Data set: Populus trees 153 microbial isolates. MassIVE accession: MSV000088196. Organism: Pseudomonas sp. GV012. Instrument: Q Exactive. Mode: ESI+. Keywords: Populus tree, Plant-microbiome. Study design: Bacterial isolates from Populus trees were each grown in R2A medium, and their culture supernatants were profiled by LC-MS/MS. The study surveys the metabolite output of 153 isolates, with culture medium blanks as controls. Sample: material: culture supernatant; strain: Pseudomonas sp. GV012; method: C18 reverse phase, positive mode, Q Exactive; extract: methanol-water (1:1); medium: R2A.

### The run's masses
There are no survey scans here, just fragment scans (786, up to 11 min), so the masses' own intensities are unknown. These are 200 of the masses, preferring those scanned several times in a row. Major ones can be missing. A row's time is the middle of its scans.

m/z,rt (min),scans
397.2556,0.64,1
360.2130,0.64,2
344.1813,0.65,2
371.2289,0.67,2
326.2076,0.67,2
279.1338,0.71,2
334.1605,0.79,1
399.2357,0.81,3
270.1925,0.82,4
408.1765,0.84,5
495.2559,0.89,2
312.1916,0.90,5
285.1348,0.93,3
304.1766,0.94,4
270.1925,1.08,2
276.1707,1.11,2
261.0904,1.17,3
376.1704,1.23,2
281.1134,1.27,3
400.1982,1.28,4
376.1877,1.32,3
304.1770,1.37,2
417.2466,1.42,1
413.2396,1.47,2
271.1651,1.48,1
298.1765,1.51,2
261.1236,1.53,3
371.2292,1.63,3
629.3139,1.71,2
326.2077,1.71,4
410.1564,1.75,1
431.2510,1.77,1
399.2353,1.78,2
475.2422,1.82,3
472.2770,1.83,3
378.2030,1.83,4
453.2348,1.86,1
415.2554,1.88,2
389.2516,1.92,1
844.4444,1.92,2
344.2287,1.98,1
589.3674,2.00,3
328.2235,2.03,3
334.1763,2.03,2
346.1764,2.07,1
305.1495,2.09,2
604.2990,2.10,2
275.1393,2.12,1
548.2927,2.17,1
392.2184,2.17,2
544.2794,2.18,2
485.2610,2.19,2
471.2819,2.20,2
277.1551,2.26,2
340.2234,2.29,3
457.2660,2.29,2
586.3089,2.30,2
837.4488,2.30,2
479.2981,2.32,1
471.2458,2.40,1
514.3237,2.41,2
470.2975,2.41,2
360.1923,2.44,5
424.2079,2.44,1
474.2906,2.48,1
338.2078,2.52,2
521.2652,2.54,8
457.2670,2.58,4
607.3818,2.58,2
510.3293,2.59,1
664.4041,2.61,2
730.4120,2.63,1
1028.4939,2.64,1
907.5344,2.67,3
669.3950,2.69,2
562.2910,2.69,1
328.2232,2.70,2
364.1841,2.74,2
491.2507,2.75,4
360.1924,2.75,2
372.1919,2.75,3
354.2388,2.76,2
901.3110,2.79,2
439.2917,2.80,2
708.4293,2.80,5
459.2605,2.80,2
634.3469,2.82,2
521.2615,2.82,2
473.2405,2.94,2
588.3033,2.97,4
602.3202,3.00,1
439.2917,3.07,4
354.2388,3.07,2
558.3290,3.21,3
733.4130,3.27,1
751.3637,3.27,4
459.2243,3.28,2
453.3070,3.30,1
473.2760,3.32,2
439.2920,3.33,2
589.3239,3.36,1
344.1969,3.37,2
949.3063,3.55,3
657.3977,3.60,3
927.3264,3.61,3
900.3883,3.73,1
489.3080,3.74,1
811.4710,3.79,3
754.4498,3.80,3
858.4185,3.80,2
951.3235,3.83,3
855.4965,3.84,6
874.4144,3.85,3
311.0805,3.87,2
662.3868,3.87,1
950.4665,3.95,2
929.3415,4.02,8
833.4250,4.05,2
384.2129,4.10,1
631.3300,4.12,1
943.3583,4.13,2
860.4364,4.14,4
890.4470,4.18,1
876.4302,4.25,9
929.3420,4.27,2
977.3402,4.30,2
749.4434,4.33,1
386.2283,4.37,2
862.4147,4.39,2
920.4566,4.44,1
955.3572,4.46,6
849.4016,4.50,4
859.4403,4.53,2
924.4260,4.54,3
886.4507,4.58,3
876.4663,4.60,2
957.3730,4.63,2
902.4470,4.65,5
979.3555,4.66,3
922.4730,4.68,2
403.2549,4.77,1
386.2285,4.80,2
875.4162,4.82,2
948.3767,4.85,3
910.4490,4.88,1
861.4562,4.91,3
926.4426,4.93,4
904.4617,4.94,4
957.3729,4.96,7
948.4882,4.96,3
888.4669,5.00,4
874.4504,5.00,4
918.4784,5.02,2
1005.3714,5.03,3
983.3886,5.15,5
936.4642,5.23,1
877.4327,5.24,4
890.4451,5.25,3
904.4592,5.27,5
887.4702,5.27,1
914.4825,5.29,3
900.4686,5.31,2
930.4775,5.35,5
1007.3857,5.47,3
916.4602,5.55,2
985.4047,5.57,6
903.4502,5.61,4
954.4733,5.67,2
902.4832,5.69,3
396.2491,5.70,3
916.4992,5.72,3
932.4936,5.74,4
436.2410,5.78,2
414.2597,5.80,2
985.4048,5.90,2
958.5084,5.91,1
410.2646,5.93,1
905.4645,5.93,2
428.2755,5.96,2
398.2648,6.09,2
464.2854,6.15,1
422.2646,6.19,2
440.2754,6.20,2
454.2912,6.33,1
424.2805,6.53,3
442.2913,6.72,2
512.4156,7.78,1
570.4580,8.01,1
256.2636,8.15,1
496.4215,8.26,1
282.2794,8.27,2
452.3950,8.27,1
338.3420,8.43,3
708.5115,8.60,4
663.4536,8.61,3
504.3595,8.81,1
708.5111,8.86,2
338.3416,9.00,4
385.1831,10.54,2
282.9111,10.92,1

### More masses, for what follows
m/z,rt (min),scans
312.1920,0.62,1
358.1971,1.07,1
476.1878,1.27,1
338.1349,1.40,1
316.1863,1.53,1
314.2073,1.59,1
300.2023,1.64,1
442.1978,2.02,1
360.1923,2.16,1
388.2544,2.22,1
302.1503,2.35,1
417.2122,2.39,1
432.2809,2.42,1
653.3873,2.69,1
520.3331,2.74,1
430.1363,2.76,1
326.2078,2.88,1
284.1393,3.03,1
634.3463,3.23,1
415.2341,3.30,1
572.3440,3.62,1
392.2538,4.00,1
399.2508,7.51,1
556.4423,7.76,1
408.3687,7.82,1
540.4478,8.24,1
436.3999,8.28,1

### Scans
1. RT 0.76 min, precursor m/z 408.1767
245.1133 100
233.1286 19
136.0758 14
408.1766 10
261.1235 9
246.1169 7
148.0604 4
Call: Likely Tyr-Pro-Glu, NC(Cc1ccc(O)cc1)C(=O)N1CCCC1C(=O)NC(CCC(=O)O)C(=O)O or a close isomer (C19H25N3O7, [M+H]+). Confidence 0.77. Class: Polypeptides.
Fragment ions:
  m/z 408.1766 C19H26N3O7+ precursor
  m/z 261.1235 C14H17N2O3+
  m/z 245.1133 C10H17N2O5+
  m/z 233.1286 C13H17N2O2+
  m/z 148.0604 C5H10NO4+
  m/z 136.0758 C8H10NO+

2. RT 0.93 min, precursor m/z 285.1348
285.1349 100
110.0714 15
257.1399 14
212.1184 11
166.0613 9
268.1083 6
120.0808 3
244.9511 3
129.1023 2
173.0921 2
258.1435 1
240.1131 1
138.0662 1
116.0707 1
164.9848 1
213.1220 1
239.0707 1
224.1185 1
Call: Tentatively CYCLO(-HIS-PHE), O=C1NC(Cc2cnc[nH]2)C(=O)NC1Cc1ccccc1 or a related isomer (C15H16N4O2, [M+H]+). Confidence 0.65. Class: Carboxylic acids and derivatives.
Fragment ions:
  m/z 285.1349 C15H17N4O2+ precursor
  m/z 268.1083 C15H14N3O2+
  m/z 257.1399 C14H17N4O+
  m/z 240.1131 C14H14N3O+
  m/z 224.1185 C14H14N3+
  m/z 212.1184 C13H14N3+
  m/z 166.0613 C7H8N3O2+
  m/z 138.0662 C6H8N3O+
  m/z 120.0808 C8H10N+
  m/z 116.0707 C5H10NO2+
  m/z 110.0714 C5H8N3+

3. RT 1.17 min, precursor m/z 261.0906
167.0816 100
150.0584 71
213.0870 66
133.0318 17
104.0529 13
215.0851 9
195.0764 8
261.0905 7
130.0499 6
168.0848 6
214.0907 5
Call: Putatively PyroGlu-Met (C10H16N2O4S, [M+H]+): CSCCC(NC(=O)C1CCC(=O)N1)C(=O)O.
Fragment ions:
  m/z 261.0905 C10H17N2O4S+ precursor
  m/z 215.0851 C9H15N2O2S+
  m/z 213.0870 C9H13N2O4+
  m/z 195.0764 C9H11N2O3+
  m/z 167.0816 C8H11N2O2+
  m/z 150.0584 C5H12NO2S+ (piece *NC(CCSC)C(=O)O)
  m/z 133.0318 C5H9O2S+ (piece *C(CCSC)C(=O)O)
  m/z 130.0499 C5H8NO3+
  m/z 104.0529 C4H10NS+

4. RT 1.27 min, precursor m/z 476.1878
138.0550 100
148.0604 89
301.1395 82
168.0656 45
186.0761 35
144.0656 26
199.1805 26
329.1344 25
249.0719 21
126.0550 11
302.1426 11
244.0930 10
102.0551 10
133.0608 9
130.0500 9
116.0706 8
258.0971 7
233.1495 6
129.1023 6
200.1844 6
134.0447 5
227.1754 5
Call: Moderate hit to (anNAM)-Ae, CC(=O)NC1C2OCC(O2)C(O)C1OC(C)C(=O)NC(C)C(=O)NC(CCC(=O)O)C(=O)O; C19H29N3O11 as [M+H]+. The formula is firmer than the structure.
Fragment ions:
  m/z 329.1344 C14H21N2O7+
  m/z 301.1395 C13H21N2O6+
  m/z 258.0971 C11H16NO6+
  m/z 186.0761 C8H12NO4+
  m/z 168.0656 C8H10NO3+
  m/z 148.0604 C5H10NO4+
  m/z 144.0656 C6H10NO3+
  m/z 138.0550 C7H8NO2+
  m/z 130.0500 C5H8NO3+
  m/z 126.0550 C6H8NO2+
  m/z 116.0706 C5H10NO2+
  m/z 102.0551 C4H8NO2+

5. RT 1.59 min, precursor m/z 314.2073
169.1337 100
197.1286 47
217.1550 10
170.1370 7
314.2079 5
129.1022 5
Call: Likely Pro-Val-Val, CC(C)C(NC(=O)C(NC(=O)C1CCCN1)C(C)C)C(=O)O or a close isomer (C15H27N3O4, [M+H]+). Confidence 0.79. Class: Polypeptides.
Fragment ions:
  m/z 314.2079 C15H28N3O4+ precursor
  m/z 217.1550 C10H21N2O3+
  m/z 197.1286 C10H17N2O2+
  m/z 169.1337 C9H17N2O+

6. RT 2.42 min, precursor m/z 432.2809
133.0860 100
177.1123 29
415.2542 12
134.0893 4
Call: C18H38O10, seen as [M+NH4]+; assigned to Nonaethylene glycol, OCCOCCOCCOCCOCCOCCOCCOCCOCCO. Confidence 0.92.
Ranked candidates for C18H38O10 [M+NH4]+:
  Nonaethylene glycol, OCCOCCOCCOCCOCCOCCOCCOCCOCCO (0.92)
  none of these (0.08)
Fragment ions:
  m/z 415.2542 C18H39O10+
  m/z 177.1123 C8H17O4+ (piece *CCOCCOCCOCCO)
  m/z 133.0860 C6H13O3+ (piece *CCOCCOCCO)

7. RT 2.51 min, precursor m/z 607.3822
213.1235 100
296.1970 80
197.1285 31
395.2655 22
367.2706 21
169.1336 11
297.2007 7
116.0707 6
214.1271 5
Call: Tentatively CC(C)C(NC(=O)C1CCCN1)C(=O)NC(C(=O)NC(C(=O)N1CCCC1C(=O)N1CCCC1C(=O)O)C(C)C)C(C)C or a related isomer (C30H50N6O7, [M+H]+). Confidence 0.65. Class: Polypeptides.
Fragment ions:
  m/z 395.2655 C20H35N4O4+
  m/z 296.1970 C15H26N3O3+
  m/z 213.1235 C10H17N2O3+
  m/z 197.1285 C10H17N2O2+
  m/z 169.1336 C9H17N2O+
  m/z 116.0707 C5H10NO2+

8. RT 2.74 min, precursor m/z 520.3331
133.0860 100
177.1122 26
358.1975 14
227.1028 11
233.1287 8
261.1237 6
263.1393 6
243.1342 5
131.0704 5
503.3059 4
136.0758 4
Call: Likely undecaethylene glycol, OCCOCCOCCOCCOCCOCCOCCOCCOCCOCCOCCO or a close isomer (C22H46O12, [M+NH4]+). Confidence 0.78. Class: Organooxygen compounds.
Ranked candidates for C22H46O12 [M+NH4]+:
  undecaethylene glycol, OCCOCCOCCOCCOCCOCCOCCOCCOCCOCCOCCO (0.39)
  none of these (0.61)
Fragment ions:
  m/z 503.3059 C22H47O12+
  m/z 177.1122 C8H17O4+
  m/z 133.0860 C6H13O3+
  m/z 131.0704 C6H11O3+

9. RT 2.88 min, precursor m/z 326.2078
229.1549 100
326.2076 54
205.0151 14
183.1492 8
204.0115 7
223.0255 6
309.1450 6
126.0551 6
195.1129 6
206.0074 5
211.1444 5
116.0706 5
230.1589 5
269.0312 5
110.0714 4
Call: Tentatively Pro-Pro-Ile, CCC(C)C(NC(=O)C1CCCN1C(=O)C1CCCN1)C(=O)O or a related isomer (C16H27N3O4, [M+H]+). Confidence 0.50.
Fragment ions:
  m/z 326.2076 C16H28N3O4+ precursor
  m/z 229.1549 C11H21N2O3+
  m/z 211.1444 C11H19N2O2+
  m/z 195.1129 C10H15N2O2+
  m/z 183.1492 C10H19N2O+
  m/z 126.0551 C6H8NO2+
  m/z 116.0706 C5H10NO2+
  m/z 110.0714 C5H8N3+

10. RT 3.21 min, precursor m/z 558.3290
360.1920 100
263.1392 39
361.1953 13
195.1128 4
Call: Likely CC(C)C(N)C(=O)NC(C(=O)N1CCCC1C(=O)N1CCCC1C(=O)NC(Cc1ccccc1)C(=O)O)C(C)C or a close isomer (C29H43N5O6, [M+H]+). Confidence 0.78. Class: Polypeptides.
Fragment ions:
  m/z 360.1920 C19H26N3O4+
  m/z 263.1392 C14H19N2O3+
  m/z 195.1128 C10H15N2O2+

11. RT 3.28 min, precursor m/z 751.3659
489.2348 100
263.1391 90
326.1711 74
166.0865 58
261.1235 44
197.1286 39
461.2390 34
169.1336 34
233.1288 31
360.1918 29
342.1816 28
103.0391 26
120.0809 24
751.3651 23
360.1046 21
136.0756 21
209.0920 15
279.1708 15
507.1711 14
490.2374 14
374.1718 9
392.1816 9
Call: Likely CC(C)C(NC(=O)C1CCCN1C(=O)C(N)Cc1ccc(O)cc1)C(=O)NC(CCC(=O)O)C(=O)N1CCCC1C(=O)NC(Cc1ccccc1)C(=O)O or a close isomer (C38H50N6O10, [M+H]+). Confidence 0.77.
Fragment ions:
  m/z 751.3651 C38H51N6O10+ precursor
  m/z 507.1711 C22H27N4O10+
  m/z 489.2348 C24H33N4O7+
  m/z 392.1816 C19H26N3O6+
  m/z 374.1718 C19H24N3O5+
  m/z 360.1918 C19H26N3O4+
  m/z 360.1046 C13H18N3O9+
  m/z 342.1816 C19H24N3O3+
  m/z 326.1711 C15H24N3O5+
  m/z 279.1708 C15H23N2O3+
  m/z 263.1391 C14H19N2O3+
  m/z 261.1235 C14H17N2O3+
  m/z 233.1288 C13H17N2O2+
  m/z 209.0920 C10H13N2O3+
  m/z 197.1286 C10H17N2O2+
  m/z 169.1336 C9H17N2O+
  m/z 166.0865 C9H12NO2+
  m/z 136.0756 C8H10NO+
  m/z 120.0809 C8H10N+
  m/z 103.0391 C4H7O3+

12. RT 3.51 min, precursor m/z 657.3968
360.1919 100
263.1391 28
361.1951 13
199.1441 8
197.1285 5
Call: Likely CC(C)C(N)C(=O)NC(C(=O)NC(C(=O)N1CCCC1C(=O)N1CCCC1C(=O)NC(Cc1ccccc1)C(=O)O)C(C)C)C(C)C or a close isomer (C34H52N6O7, [M+H]+). Confidence 0.72. Class: Polypeptides.
Fragment ions:
  m/z 360.1919 C19H26N3O4+
  m/z 263.1391 C14H19N2O3+
  m/z 199.1441 C10H19N2O2+
  m/z 197.1285 C10H17N2O2+

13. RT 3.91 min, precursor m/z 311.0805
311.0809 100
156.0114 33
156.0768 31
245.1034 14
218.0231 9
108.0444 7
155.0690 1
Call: Putatively Sulfadimethoxine (C12H14N4O4S, [M+H]+): COc1cc(NS(=O)(=O)c2ccc(N)cc2)nc(OC)n1. Belongs to Benzenoids / Benzene and substituted derivatives.
Fragment ions:
  m/z 311.0809 C12H15N4O4S+ precursor
  m/z 245.1034 C12H13N4O2+
  m/z 218.0231 C6H8N3O4S+ (piece *S(=O)(=O)Nc1cc(OC)nc(OC)n1)
  m/z 156.0768 C6H10N3O2+ (piece *Nc1cc(OC)nc(OC)n1)
  m/z 156.0114 C6H6NO2S+ (piece *S(=O)(=O)c1ccc(N)cc1)
  m/z 108.0444 C6H6NO+

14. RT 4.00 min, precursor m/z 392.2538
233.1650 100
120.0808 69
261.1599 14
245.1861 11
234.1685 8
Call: Tentatively Phe-Leu-Leu, CC(C)CC(NC(=O)C(CC(C)C)NC(=O)C(N)Cc1ccccc1)C(=O)O or a related isomer (C21H33N3O4, [M+H]+). Confidence 0.53. Class: Polypeptides.
Ranked candidates for C21H33N3O4 [M+H]+:
  Phe-Leu-Leu, CC(C)CC(NC(=O)C(CC(C)C)NC(=O)C(N)Cc1ccccc1)C(=O)O (0.34)
  Phe-Leu-Ile, CCC(C)C(NC(=O)C(CC(C)C)NC(=O)C(N)Cc1ccccc1)C(=O)O (0.14)
  Phe-Ile-Leu, CCC(C)C(NC(=O)C(N)Cc1ccccc1)C(=O)NC(CC(C)C)C(=O)O (0.08)
  Phe-Ile-Ile, CCC(C)C(NC(=O)C(NC(=O)C(N)Cc1ccccc1)C(C)CC)C(=O)O (0.05)
  none of these (0.39)
Fragment ions:
  m/z 261.1599 C15H21N2O2+
  m/z 245.1861 C12H25N2O3+
  m/z 233.1650 C14H21N2O+
  m/z 120.0808 C8H10N+

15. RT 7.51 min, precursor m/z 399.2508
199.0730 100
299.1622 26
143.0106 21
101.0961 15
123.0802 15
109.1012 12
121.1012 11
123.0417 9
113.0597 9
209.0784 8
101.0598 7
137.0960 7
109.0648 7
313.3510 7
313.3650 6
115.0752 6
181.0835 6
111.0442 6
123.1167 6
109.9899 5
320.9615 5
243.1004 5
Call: Likely Tri(butoxyethyl)phosphate, CCCCOCCOP(=O)(OCCOCCCC)OCCOCCCC (C18H39O7P, [M+H]+). Confidence 0.89. Class: Organic phosphoric acids and derivatives.
Ranked candidates for C18H39O7P [M+H]+:
  Tri(butoxyethyl)phosphate, CCCCOCCOP(=O)(OCCOCCCC)OCCOCCCC (0.89)
  none of these (0.11)
Fragment ions:
  m/z 299.1622 C12H28O6P+ (piece *OP(=O)(OCCOCCCC)OCCOCCCC)
  m/z 243.1004 C8H20O6P+
  m/z 199.0730 C6H16O5P+
  m/z 143.0106 C2H8O5P+
  m/z 137.0960 C9H13O+
  m/z 123.1167 C9H15+
  m/z 123.0802 C8H11O+
  m/z 121.1012 C9H13+
  m/z 115.0752 C6H11O2+
  m/z 113.0597 C6H9O2+
  m/z 111.0442 C6H7O2+
  m/z 109.1012 C8H13+
  m/z 109.0648 C7H9O+
  m/z 101.0961 C6H13O+ (piece *CCOCCCC)
  m/z 101.0598 C5H9O2+

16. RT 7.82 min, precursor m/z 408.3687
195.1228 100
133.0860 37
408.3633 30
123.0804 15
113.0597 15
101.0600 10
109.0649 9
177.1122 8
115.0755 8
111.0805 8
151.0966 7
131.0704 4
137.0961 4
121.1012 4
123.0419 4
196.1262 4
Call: Tentatively 2-[2-[2-(2-tetradecoxyethoxy)ethoxy]ethoxy]ethanol, CCCCCCCCCCCCCCOCCOCCOCCOCCO or a related isomer (C22H46O5, [M+NH4]+). Confidence 0.68.
Fragment ions:
  m/z 195.1228 C8H19O5+
  m/z 151.0966 C6H15O4+
  m/z 137.0961 C9H13O+
  m/z 131.0704 C6H11O3+
  m/z 123.0804 C8H11O+
  m/z 121.1012 C9H13+
  m/z 115.0755 C6H11O2+
  m/z 113.0597 C6H9O2+
  m/z 111.0805 C7H11O+
  m/z 109.0649 C7H9O+
  m/z 101.0600 C5H9O2+

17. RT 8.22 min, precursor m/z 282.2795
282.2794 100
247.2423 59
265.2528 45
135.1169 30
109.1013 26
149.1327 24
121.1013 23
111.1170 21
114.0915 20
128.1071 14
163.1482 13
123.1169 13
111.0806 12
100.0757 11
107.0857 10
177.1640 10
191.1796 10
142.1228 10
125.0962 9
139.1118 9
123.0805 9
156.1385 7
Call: Tentatively the lipid FA 18:1 amide (C18H35NO, [M+H]+). Confidence 0.59.
Fragment ions:
  m/z 282.2794 C18H36NO+ precursor
  m/z 265.2528 C18H33O+
  m/z 247.2423 C18H31+
  m/z 156.1385 C9H18NO+
  m/z 149.1327 C11H17+
  m/z 142.1228 C8H16NO+
  m/z 139.1118 C9H15O+
  m/z 135.1169 C10H15+
  m/z 128.1071 C7H14NO+
  m/z 125.0962 C8H13O+
  m/z 123.1169 C9H15+
  m/z 123.0805 C8H11O+
  m/z 121.1013 C9H13+
  m/z 114.0915 C6H12NO+
  m/z 111.1170 C8H15+
  m/z 111.0806 C7H11O+
  m/z 109.1013 C8H13+
  m/z 107.0857 C8H11+
  m/z 100.0757 C5H10NO+

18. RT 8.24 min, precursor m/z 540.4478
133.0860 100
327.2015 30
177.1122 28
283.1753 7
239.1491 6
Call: Tentatively CCCCCCCCCCCCCCOCCOCCOCCOCCOCCOCCOCCO or a related isomer (C28H58O8, [M+NH4]+). Confidence 0.51. Class: Organooxygen compounds.
Fragment ions:
  m/z 327.2015 C14H31O8+
  m/z 283.1753 C12H27O7+
  m/z 239.1491 C10H23O6+

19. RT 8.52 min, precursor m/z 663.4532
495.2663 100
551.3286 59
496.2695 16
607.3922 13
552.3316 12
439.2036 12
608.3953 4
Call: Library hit: Tris(2,4-di-tert-butylphenyl)phosphate; C42H63O4P; [M+H]+; c1(C(C)(C)C)cc(C(C)(C)C)ccc1OP(=O)(Oc1ccc(C(C)(C)C)cc1C(C)(C)C)Oc1ccc(C(C)(C)C)cc1C(C)(C)C.
Fragment ions:
  m/z 607.3922 C38H56O4P+
  m/z 551.3286 C34H48O4P+
  m/z 495.2663 C30H40O4P+
  m/z 439.2036 C26H32O4P+

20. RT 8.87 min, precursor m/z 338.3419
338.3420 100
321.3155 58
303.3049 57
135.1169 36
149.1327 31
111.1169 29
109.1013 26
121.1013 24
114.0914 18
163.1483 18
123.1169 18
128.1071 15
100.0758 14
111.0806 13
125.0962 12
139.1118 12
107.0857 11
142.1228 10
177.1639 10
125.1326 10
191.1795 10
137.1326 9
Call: Lipid FA 22:1 amide (C22H43NO, [M+H]+), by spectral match. Compound class: fatty acid amide.
Fragment ions:
  m/z 338.3420 C22H44NO+ precursor
  m/z 321.3155 C22H41O+
  m/z 303.3049 C22H39+
  m/z 177.1639 C13H21+
  m/z 163.1483 C12H19+
  m/z 149.1327 C11H17+
  m/z 142.1228 C8H16NO+
  m/z 139.1118 C9H15O+
  m/z 137.1326 C10H17+
  m/z 135.1169 C10H15+
  m/z 128.1071 C7H14NO+
  m/z 125.1326 C9H17+
  m/z 123.1169 C9H15+
  m/z 121.1013 C9H13+
  m/z 114.0914 C6H12NO+
  m/z 111.1169 C8H15+
  m/z 109.1013 C8H13+

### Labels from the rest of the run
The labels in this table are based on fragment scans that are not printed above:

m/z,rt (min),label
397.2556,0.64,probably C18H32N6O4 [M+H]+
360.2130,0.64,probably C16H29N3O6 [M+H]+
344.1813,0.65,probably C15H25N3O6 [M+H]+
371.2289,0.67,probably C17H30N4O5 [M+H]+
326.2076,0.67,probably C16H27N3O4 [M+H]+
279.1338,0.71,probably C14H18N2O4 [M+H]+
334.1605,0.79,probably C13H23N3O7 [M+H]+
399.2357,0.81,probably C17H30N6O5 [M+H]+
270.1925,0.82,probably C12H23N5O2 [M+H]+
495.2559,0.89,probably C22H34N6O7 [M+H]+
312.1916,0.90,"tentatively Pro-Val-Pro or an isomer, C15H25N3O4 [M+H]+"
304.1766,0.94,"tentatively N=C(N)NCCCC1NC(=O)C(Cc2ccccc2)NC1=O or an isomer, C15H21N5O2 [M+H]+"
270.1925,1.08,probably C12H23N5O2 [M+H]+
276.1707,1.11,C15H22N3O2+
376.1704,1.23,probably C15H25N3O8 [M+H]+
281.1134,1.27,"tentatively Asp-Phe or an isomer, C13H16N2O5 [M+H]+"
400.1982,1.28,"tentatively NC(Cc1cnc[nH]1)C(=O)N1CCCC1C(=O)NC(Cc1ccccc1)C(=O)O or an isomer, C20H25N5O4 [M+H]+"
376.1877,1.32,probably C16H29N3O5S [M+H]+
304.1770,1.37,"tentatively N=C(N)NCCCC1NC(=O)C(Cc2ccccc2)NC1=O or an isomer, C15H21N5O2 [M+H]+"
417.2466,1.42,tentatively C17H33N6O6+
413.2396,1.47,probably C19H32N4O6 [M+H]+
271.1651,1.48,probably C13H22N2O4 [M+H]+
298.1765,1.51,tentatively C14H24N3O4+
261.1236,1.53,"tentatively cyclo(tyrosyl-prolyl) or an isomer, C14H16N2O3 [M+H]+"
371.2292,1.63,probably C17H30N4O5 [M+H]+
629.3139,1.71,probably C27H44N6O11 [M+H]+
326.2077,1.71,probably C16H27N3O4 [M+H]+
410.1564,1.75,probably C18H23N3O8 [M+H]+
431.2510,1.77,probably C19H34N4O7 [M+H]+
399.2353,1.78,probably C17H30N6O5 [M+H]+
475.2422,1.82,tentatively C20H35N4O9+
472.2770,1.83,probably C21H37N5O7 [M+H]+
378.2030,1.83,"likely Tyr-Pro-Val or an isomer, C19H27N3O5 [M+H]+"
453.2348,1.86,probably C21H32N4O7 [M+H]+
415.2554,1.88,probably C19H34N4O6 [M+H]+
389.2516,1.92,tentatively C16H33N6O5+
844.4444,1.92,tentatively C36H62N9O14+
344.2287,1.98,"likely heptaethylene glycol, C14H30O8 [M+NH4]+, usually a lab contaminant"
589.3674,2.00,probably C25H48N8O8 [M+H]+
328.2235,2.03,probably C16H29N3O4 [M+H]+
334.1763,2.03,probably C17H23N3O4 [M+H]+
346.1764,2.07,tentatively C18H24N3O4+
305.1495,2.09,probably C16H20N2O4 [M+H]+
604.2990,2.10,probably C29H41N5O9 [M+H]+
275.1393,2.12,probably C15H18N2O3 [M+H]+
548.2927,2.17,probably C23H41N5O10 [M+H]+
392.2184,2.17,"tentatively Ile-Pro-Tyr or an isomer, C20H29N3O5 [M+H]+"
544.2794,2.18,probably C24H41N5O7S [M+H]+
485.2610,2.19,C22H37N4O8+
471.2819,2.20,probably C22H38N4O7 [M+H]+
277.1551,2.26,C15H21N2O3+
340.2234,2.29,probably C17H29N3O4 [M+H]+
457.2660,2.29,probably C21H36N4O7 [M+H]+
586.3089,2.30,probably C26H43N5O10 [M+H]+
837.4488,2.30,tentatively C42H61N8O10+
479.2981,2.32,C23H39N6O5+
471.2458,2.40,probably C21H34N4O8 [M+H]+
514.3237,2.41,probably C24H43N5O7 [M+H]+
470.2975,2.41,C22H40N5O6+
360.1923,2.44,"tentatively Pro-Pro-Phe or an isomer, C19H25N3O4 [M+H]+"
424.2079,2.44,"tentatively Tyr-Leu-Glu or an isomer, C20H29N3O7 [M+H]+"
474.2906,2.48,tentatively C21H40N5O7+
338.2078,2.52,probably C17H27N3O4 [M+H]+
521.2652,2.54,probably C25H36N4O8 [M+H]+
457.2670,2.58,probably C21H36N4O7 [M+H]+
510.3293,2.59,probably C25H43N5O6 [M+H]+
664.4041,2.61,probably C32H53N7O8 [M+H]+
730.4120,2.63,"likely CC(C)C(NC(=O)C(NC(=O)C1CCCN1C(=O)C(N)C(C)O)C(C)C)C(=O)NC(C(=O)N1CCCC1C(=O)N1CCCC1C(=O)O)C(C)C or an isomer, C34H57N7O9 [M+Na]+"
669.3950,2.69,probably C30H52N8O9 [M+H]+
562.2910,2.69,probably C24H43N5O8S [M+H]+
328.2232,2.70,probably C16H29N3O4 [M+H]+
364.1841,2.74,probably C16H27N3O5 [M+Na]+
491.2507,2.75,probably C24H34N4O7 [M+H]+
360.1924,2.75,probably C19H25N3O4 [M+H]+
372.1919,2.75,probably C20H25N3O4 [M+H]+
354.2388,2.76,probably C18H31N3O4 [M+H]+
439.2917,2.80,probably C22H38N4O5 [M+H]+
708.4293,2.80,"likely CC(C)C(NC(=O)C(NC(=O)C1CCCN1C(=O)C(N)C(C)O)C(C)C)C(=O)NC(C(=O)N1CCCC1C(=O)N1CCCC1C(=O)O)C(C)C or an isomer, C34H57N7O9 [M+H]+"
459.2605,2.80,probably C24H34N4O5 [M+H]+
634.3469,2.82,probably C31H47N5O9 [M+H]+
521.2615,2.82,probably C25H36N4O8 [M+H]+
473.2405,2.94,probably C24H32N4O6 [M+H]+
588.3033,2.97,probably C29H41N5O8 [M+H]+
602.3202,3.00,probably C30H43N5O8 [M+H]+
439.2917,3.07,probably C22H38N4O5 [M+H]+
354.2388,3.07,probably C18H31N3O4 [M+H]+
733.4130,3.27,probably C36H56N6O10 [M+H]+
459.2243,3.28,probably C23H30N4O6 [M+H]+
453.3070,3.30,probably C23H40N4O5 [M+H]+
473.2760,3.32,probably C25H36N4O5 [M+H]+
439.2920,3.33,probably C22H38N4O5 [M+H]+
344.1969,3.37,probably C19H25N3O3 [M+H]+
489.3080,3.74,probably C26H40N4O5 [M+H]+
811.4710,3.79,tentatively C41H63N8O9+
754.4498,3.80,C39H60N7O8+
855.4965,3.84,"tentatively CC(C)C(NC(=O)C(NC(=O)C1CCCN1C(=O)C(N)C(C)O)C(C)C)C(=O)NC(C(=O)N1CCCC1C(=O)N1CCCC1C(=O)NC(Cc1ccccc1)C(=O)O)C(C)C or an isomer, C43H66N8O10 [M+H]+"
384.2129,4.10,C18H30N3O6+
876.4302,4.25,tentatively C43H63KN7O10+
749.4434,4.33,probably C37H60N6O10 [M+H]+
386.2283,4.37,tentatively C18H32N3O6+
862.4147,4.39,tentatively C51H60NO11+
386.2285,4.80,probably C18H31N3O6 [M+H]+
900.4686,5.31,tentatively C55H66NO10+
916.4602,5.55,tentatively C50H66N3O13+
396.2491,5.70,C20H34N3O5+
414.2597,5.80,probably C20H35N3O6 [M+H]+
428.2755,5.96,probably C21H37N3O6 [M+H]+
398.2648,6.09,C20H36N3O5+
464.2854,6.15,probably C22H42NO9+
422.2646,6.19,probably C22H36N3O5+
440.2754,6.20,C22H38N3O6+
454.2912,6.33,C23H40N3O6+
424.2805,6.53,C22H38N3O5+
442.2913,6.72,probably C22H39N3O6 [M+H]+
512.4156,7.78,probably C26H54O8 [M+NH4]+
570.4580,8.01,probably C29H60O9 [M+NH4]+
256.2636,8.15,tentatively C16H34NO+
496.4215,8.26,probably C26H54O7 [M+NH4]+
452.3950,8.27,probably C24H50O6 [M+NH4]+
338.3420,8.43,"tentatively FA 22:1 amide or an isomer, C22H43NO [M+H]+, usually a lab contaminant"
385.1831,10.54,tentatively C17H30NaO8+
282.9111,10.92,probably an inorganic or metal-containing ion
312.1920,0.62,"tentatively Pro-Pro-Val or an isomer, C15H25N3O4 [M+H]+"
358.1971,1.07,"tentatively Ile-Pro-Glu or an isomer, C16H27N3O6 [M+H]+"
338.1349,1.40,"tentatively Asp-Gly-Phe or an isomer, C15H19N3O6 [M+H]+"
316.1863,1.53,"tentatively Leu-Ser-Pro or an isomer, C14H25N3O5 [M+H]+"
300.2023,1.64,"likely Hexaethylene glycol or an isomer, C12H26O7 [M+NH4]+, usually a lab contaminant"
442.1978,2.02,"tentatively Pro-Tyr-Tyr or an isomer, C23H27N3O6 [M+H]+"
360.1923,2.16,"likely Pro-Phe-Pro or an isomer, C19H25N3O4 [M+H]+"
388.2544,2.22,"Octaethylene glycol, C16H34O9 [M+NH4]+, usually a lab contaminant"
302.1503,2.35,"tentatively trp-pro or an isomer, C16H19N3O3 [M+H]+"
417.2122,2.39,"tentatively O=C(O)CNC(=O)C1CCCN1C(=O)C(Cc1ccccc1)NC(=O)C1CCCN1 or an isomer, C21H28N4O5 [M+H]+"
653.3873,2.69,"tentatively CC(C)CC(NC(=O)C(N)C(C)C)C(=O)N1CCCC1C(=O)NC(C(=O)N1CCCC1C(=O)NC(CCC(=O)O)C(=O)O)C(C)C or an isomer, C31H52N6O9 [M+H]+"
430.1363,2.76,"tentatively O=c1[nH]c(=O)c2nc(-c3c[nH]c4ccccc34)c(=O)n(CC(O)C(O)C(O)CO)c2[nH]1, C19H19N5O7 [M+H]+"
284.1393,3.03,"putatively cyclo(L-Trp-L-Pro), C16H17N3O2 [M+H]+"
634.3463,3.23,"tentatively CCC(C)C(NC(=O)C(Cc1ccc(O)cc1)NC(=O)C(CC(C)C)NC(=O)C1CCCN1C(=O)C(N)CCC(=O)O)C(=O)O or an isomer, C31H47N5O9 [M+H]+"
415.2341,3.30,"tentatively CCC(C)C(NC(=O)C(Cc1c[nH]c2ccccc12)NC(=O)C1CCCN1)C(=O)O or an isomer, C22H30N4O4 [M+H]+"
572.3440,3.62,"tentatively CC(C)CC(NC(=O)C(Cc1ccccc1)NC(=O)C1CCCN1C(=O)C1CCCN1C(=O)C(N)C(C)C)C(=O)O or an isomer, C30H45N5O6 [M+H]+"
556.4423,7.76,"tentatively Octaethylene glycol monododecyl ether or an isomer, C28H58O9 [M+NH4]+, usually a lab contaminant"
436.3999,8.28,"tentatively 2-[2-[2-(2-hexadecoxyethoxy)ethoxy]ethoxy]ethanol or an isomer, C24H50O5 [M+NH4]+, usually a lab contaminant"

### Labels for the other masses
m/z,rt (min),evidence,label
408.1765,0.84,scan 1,"likely Tyr-Pro-Glu or an isomer, C19H25N3O7 [M+H]+"
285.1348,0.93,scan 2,"tentatively CYCLO(-HIS-PHE) or an isomer, C15H16N4O2 [M+H]+"
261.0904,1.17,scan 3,"putatively PyroGlu-Met, C10H16N2O4S [M+H]+"
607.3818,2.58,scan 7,"tentatively CC(C)C(NC(=O)C1CCCN1)C(=O)NC(C(=O)NC(C(=O)N1CCCC1C(=O)N1CCCC1C(=O)O)C(C)C)C(C)C or an isomer, C30H50N6O7 [M+H]+"
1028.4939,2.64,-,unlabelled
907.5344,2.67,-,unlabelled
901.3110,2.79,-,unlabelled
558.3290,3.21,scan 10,"likely CC(C)C(N)C(=O)NC(C(=O)N1CCCC1C(=O)N1CCCC1C(=O)NC(Cc1ccccc1)C(=O)O)C(C)C or an isomer, C29H43N5O6 [M+H]+"
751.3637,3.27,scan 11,"likely CC(C)C(NC(=O)C1CCCN1C(=O)C(N)Cc1ccc(O)cc1)C(=O)NC(CCC(=O)O)C(=O)N1CCCC1C(=O)NC(Cc1ccccc1)C(=O)O or an isomer, C38H50N6O10 [M+H]+"
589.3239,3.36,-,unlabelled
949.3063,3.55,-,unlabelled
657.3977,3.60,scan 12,"likely CC(C)C(N)C(=O)NC(C(=O)NC(C(=O)N1CCCC1C(=O)N1CCCC1C(=O)NC(Cc1ccccc1)C(=O)O)C(C)C)C(C)C or an isomer, C34H52N6O7 [M+H]+"
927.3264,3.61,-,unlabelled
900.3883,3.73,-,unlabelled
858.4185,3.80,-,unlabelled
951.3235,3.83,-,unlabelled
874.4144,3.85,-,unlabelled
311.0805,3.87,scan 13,"putatively Sulfadimethoxine, C12H14N4O4S [M+H]+, often an added standard"
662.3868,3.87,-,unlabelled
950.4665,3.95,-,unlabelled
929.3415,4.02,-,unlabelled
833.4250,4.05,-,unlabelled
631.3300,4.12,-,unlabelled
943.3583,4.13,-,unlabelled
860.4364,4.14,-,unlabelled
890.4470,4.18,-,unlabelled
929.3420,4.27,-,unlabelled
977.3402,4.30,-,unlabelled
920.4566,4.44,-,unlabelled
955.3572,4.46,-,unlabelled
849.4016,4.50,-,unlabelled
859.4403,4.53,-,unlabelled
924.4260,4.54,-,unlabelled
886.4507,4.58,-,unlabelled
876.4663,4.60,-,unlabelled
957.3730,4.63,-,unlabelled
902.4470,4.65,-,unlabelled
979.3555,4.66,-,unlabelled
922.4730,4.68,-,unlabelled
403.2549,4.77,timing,probably [M+NH4]+ of the molecule that gives 386.2285 (C18H31N3O6)
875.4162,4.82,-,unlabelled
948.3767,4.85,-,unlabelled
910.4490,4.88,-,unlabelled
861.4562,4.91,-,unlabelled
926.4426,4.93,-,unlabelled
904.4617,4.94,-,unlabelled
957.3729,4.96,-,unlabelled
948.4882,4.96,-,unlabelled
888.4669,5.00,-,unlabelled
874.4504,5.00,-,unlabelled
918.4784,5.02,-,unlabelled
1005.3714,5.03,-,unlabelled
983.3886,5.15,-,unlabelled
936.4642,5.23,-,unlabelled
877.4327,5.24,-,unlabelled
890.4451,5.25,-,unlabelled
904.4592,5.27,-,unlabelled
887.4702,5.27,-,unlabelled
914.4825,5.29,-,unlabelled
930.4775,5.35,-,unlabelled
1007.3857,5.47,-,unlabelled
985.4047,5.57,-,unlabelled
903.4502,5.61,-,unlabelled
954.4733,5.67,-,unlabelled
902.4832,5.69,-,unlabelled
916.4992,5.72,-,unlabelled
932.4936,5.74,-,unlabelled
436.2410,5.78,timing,probably [M+Na]+ of the molecule that gives 414.2597 (C20H35N3O6)
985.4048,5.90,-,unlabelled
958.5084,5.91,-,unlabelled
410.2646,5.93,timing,probably [M+H-H2O]+ of the molecule that gives 428.2755 (C21H37N3O6)
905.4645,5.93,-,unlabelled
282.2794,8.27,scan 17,"tentatively FA 18:1 amide, C18H35NO [M+H]+, usually a lab contaminant"
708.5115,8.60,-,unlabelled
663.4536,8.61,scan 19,"putatively Tris(2,4-di-tert-butylphenyl)phosphate, C42H63O4P [M+H]+, usually a lab contaminant"
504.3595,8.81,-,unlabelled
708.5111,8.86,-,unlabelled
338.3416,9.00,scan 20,"putatively FA 22:1 amide, C22H43NO [M+H]+, usually a lab contaminant"
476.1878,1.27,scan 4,"tentatively (anNAM)-Ae or an isomer, C19H29N3O11 [M+H]+"
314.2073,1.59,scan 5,"likely Pro-Val-Val or an isomer, C15H27N3O4 [M+H]+"
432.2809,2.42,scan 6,"Nonaethylene glycol, C18H38O10 [M+NH4]+, usually a lab contaminant"
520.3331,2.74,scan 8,"likely undecaethylene glycol or an isomer, C22H46O12 [M+NH4]+, usually a lab contaminant"
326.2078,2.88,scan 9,"tentatively Pro-Pro-Ile or an isomer, C16H27N3O4 [M+H]+"
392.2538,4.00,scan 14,"tentatively Phe-Leu-Leu or an isomer, C21H33N3O4 [M+H]+"
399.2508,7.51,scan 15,"likely Tri(butoxyethyl)phosphate, C18H39O7P [M+H]+, usually a lab contaminant"
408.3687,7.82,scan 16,"tentatively 2-[2-[2-(2-tetradecoxyethoxy)ethoxy]ethoxy]ethanol or an isomer, C22H46O5 [M+NH4]+, usually a lab contaminant"
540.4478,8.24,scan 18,"tentatively CCCCCCCCCCCCCCOCCOCCOCCOCCOCCOCCOCCO or an isomer, C28H58O8 [M+NH4]+, usually a lab contaminant"

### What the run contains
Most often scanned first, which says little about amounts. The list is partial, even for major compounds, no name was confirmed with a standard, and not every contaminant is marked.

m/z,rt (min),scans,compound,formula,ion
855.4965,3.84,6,tentatively CC(C)C(NC(=O)C(NC(=O)C1CCCN1C(=O)C(N)C(C)O)C(C)C)C(=O)NC(C(=O)N1CCCC1C(=O)N1CCCC1C(=O)NC(Cc1ccccc1)C(=O)O)C(C)C or an isomer,C43H66N8O10,[M+H]+
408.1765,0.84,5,likely Tyr-Pro-Glu or an isomer,C19H25N3O7,[M+H]+
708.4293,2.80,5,likely CC(C)C(NC(=O)C(NC(=O)C1CCCN1C(=O)C(N)C(C)O)C(C)C)C(=O)NC(C(=O)N1CCCC1C(=O)N1CCCC1C(=O)O)C(C)C or an isomer,C34H57N7O9,[M+H]+
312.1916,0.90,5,tentatively Pro-Val-Pro or an isomer,C15H25N3O4,[M+H]+
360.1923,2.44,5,tentatively Pro-Pro-Phe or an isomer,C19H25N3O4,[M+H]+
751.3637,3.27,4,likely CC(C)C(NC(=O)C1CCCN1C(=O)C(N)Cc1ccc(O)cc1)C(=O)NC(CCC(=O)O)C(=O)N1CCCC1C(=O)NC(Cc1ccccc1)C(=O)O or an isomer,C38H50N6O10,[M+H]+
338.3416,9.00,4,"putatively FA 22:1 amide, usually a lab contaminant",C22H43NO,[M+H]+
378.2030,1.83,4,likely Tyr-Pro-Val or an isomer,C19H27N3O5,[M+H]+
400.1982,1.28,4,tentatively NC(Cc1cnc[nH]1)C(=O)N1CCCC1C(=O)NC(Cc1ccccc1)C(=O)O or an isomer,C20H25N5O4,[M+H]+
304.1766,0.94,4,tentatively N=C(N)NCCCC1NC(=O)C(Cc2ccccc2)NC1=O or an isomer,C15H21N5O2,[M+H]+
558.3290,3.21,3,likely CC(C)C(N)C(=O)NC(C(=O)N1CCCC1C(=O)N1CCCC1C(=O)NC(Cc1ccccc1)C(=O)O)C(C)C or an isomer,C29H43N5O6,[M+H]+
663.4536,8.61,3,"putatively Tris(2,4-di-tert-butylphenyl)phosphate, usually a lab contaminant",C42H63O4P,[M+H]+
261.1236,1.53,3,tentatively cyclo(tyrosyl-prolyl) or an isomer,C14H16N2O3,[M+H]+
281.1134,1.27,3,tentatively Asp-Phe or an isomer,C13H16N2O5,[M+H]+
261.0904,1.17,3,putatively PyroGlu-Met,C10H16N2O4S,[M+H]+
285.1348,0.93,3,tentatively CYCLO(-HIS-PHE) or an isomer,C15H16N4O2,[M+H]+
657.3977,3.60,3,likely CC(C)C(N)C(=O)NC(C(=O)NC(C(=O)N1CCCC1C(=O)N1CCCC1C(=O)NC(Cc1ccccc1)C(=O)O)C(C)C)C(C)C or an isomer,C34H52N6O7,[M+H]+
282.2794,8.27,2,"tentatively FA 18:1 amide, usually a lab contaminant",C18H35NO,[M+H]+
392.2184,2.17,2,tentatively Ile-Pro-Tyr or an isomer,C20H29N3O5,[M+H]+
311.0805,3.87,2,"putatively Sulfadimethoxine, often an added standard",C12H14N4O4S,[M+H]+
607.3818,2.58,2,tentatively CC(C)C(NC(=O)C1CCCN1)C(=O)NC(C(=O)NC(C(=O)N1CCCC1C(=O)N1CCCC1C(=O)O)C(C)C)C(C)C or an isomer,C30H50N6O7,[M+H]+
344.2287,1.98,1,"likely heptaethylene glycol, usually a lab contaminant",C14H30O8,[M+NH4]+
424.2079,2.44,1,tentatively Tyr-Leu-Glu or an isomer,C20H29N3O7,[M+H]+
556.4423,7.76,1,"tentatively Octaethylene glycol monododecyl ether or an isomer, usually a lab contaminant",C28H58O9,[M+NH4]+
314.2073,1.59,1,likely Pro-Val-Val or an isomer,C15H27N3O4,[M+H]+
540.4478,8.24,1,"tentatively CCCCCCCCCCCCCCOCCOCCOCCOCCOCCOCCOCCO or an isomer, usually a lab contaminant",C28H58O8,[M+NH4]+
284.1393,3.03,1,putatively cyclo(L-Trp-L-Pro),C16H17N3O2,[M+H]+
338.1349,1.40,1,tentatively Asp-Gly-Phe or an isomer,C15H19N3O6,[M+H]+
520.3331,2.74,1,"likely undecaethylene glycol or an isomer, usually a lab contaminant",C22H46O12,[M+NH4]+
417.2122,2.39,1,tentatively O=C(O)CNC(=O)C1CCCN1C(=O)C(Cc1ccccc1)NC(=O)C1CCCN1 or an isomer,C21H28N4O5,[M+H]+
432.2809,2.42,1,"Nonaethylene glycol, usually a lab contaminant",C18H38O10,[M+NH4]+
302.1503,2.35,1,tentatively trp-pro or an isomer,C16H19N3O3,[M+H]+
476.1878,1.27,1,tentatively (anNAM)-Ae or an isomer,C19H29N3O11,[M+H]+
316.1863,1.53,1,tentatively Leu-Ser-Pro or an isomer,C14H25N3O5,[M+H]+
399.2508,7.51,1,"likely Tri(butoxyethyl)phosphate, usually a lab contaminant",C18H39O7P,[M+H]+
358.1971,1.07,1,tentatively Ile-Pro-Glu or an isomer,C16H27N3O6,[M+H]+
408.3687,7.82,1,"tentatively 2-[2-[2-(2-tetradecoxyethoxy)ethoxy]ethoxy]ethanol or an isomer, usually a lab contaminant",C22H46O5,[M+NH4]+
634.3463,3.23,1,tentatively CCC(C)C(NC(=O)C(Cc1ccc(O)cc1)NC(=O)C(CC(C)C)NC(=O)C1CCCN1C(=O)C(N)CCC(=O)O)C(=O)O or an isomer,C31H47N5O9,[M+H]+
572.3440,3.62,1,tentatively CC(C)CC(NC(=O)C(Cc1ccccc1)NC(=O)C1CCCN1C(=O)C1CCCN1C(=O)C(N)C(C)C)C(=O)O or an isomer,C30H45N5O6,[M+H]+
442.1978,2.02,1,tentatively Pro-Tyr-Tyr or an isomer,C23H27N3O6,[M+H]+
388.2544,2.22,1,"Octaethylene glycol, usually a lab contaminant",C16H34O9,[M+NH4]+
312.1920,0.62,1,tentatively Pro-Pro-Val or an isomer,C15H25N3O4,[M+H]+
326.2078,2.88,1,tentatively Pro-Pro-Ile or an isomer,C16H27N3O4,[M+H]+
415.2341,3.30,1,tentatively CCC(C)C(NC(=O)C(Cc1c[nH]c2ccccc12)NC(=O)C1CCCN1)C(=O)O or an isomer,C22H30N4O4,[M+H]+
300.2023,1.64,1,"likely Hexaethylene glycol or an isomer, usually a lab contaminant",C12H26O7,[M+NH4]+
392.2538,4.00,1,tentatively Phe-Leu-Leu or an isomer,C21H33N3O4,[M+H]+
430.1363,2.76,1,tentatively O=c1[nH]c(=O)c2nc(-c3c[nH]c4ccccc34)c(=O)n(CC(O)C(O)C(O)CO)c2[nH]1,C19H19N5O7,[M+H]+
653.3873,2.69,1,tentatively CC(C)CC(NC(=O)C(N)C(C)C)C(=O)N1CCCC1C(=O)NC(C(=O)N1CCCC1C(=O)NC(CCC(=O)O)C(=O)O)C(C)C or an isomer,C31H52N6O9,[M+H]+
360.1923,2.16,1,likely Pro-Phe-Pro or an isomer,C19H25N3O4,[M+H]+
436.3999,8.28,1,"tentatively 2-[2-[2-(2-hexadecoxyethoxy)ethoxy]ethoxy]ethanol or an isomer, usually a lab contaminant",C24H50O5,[M+NH4]+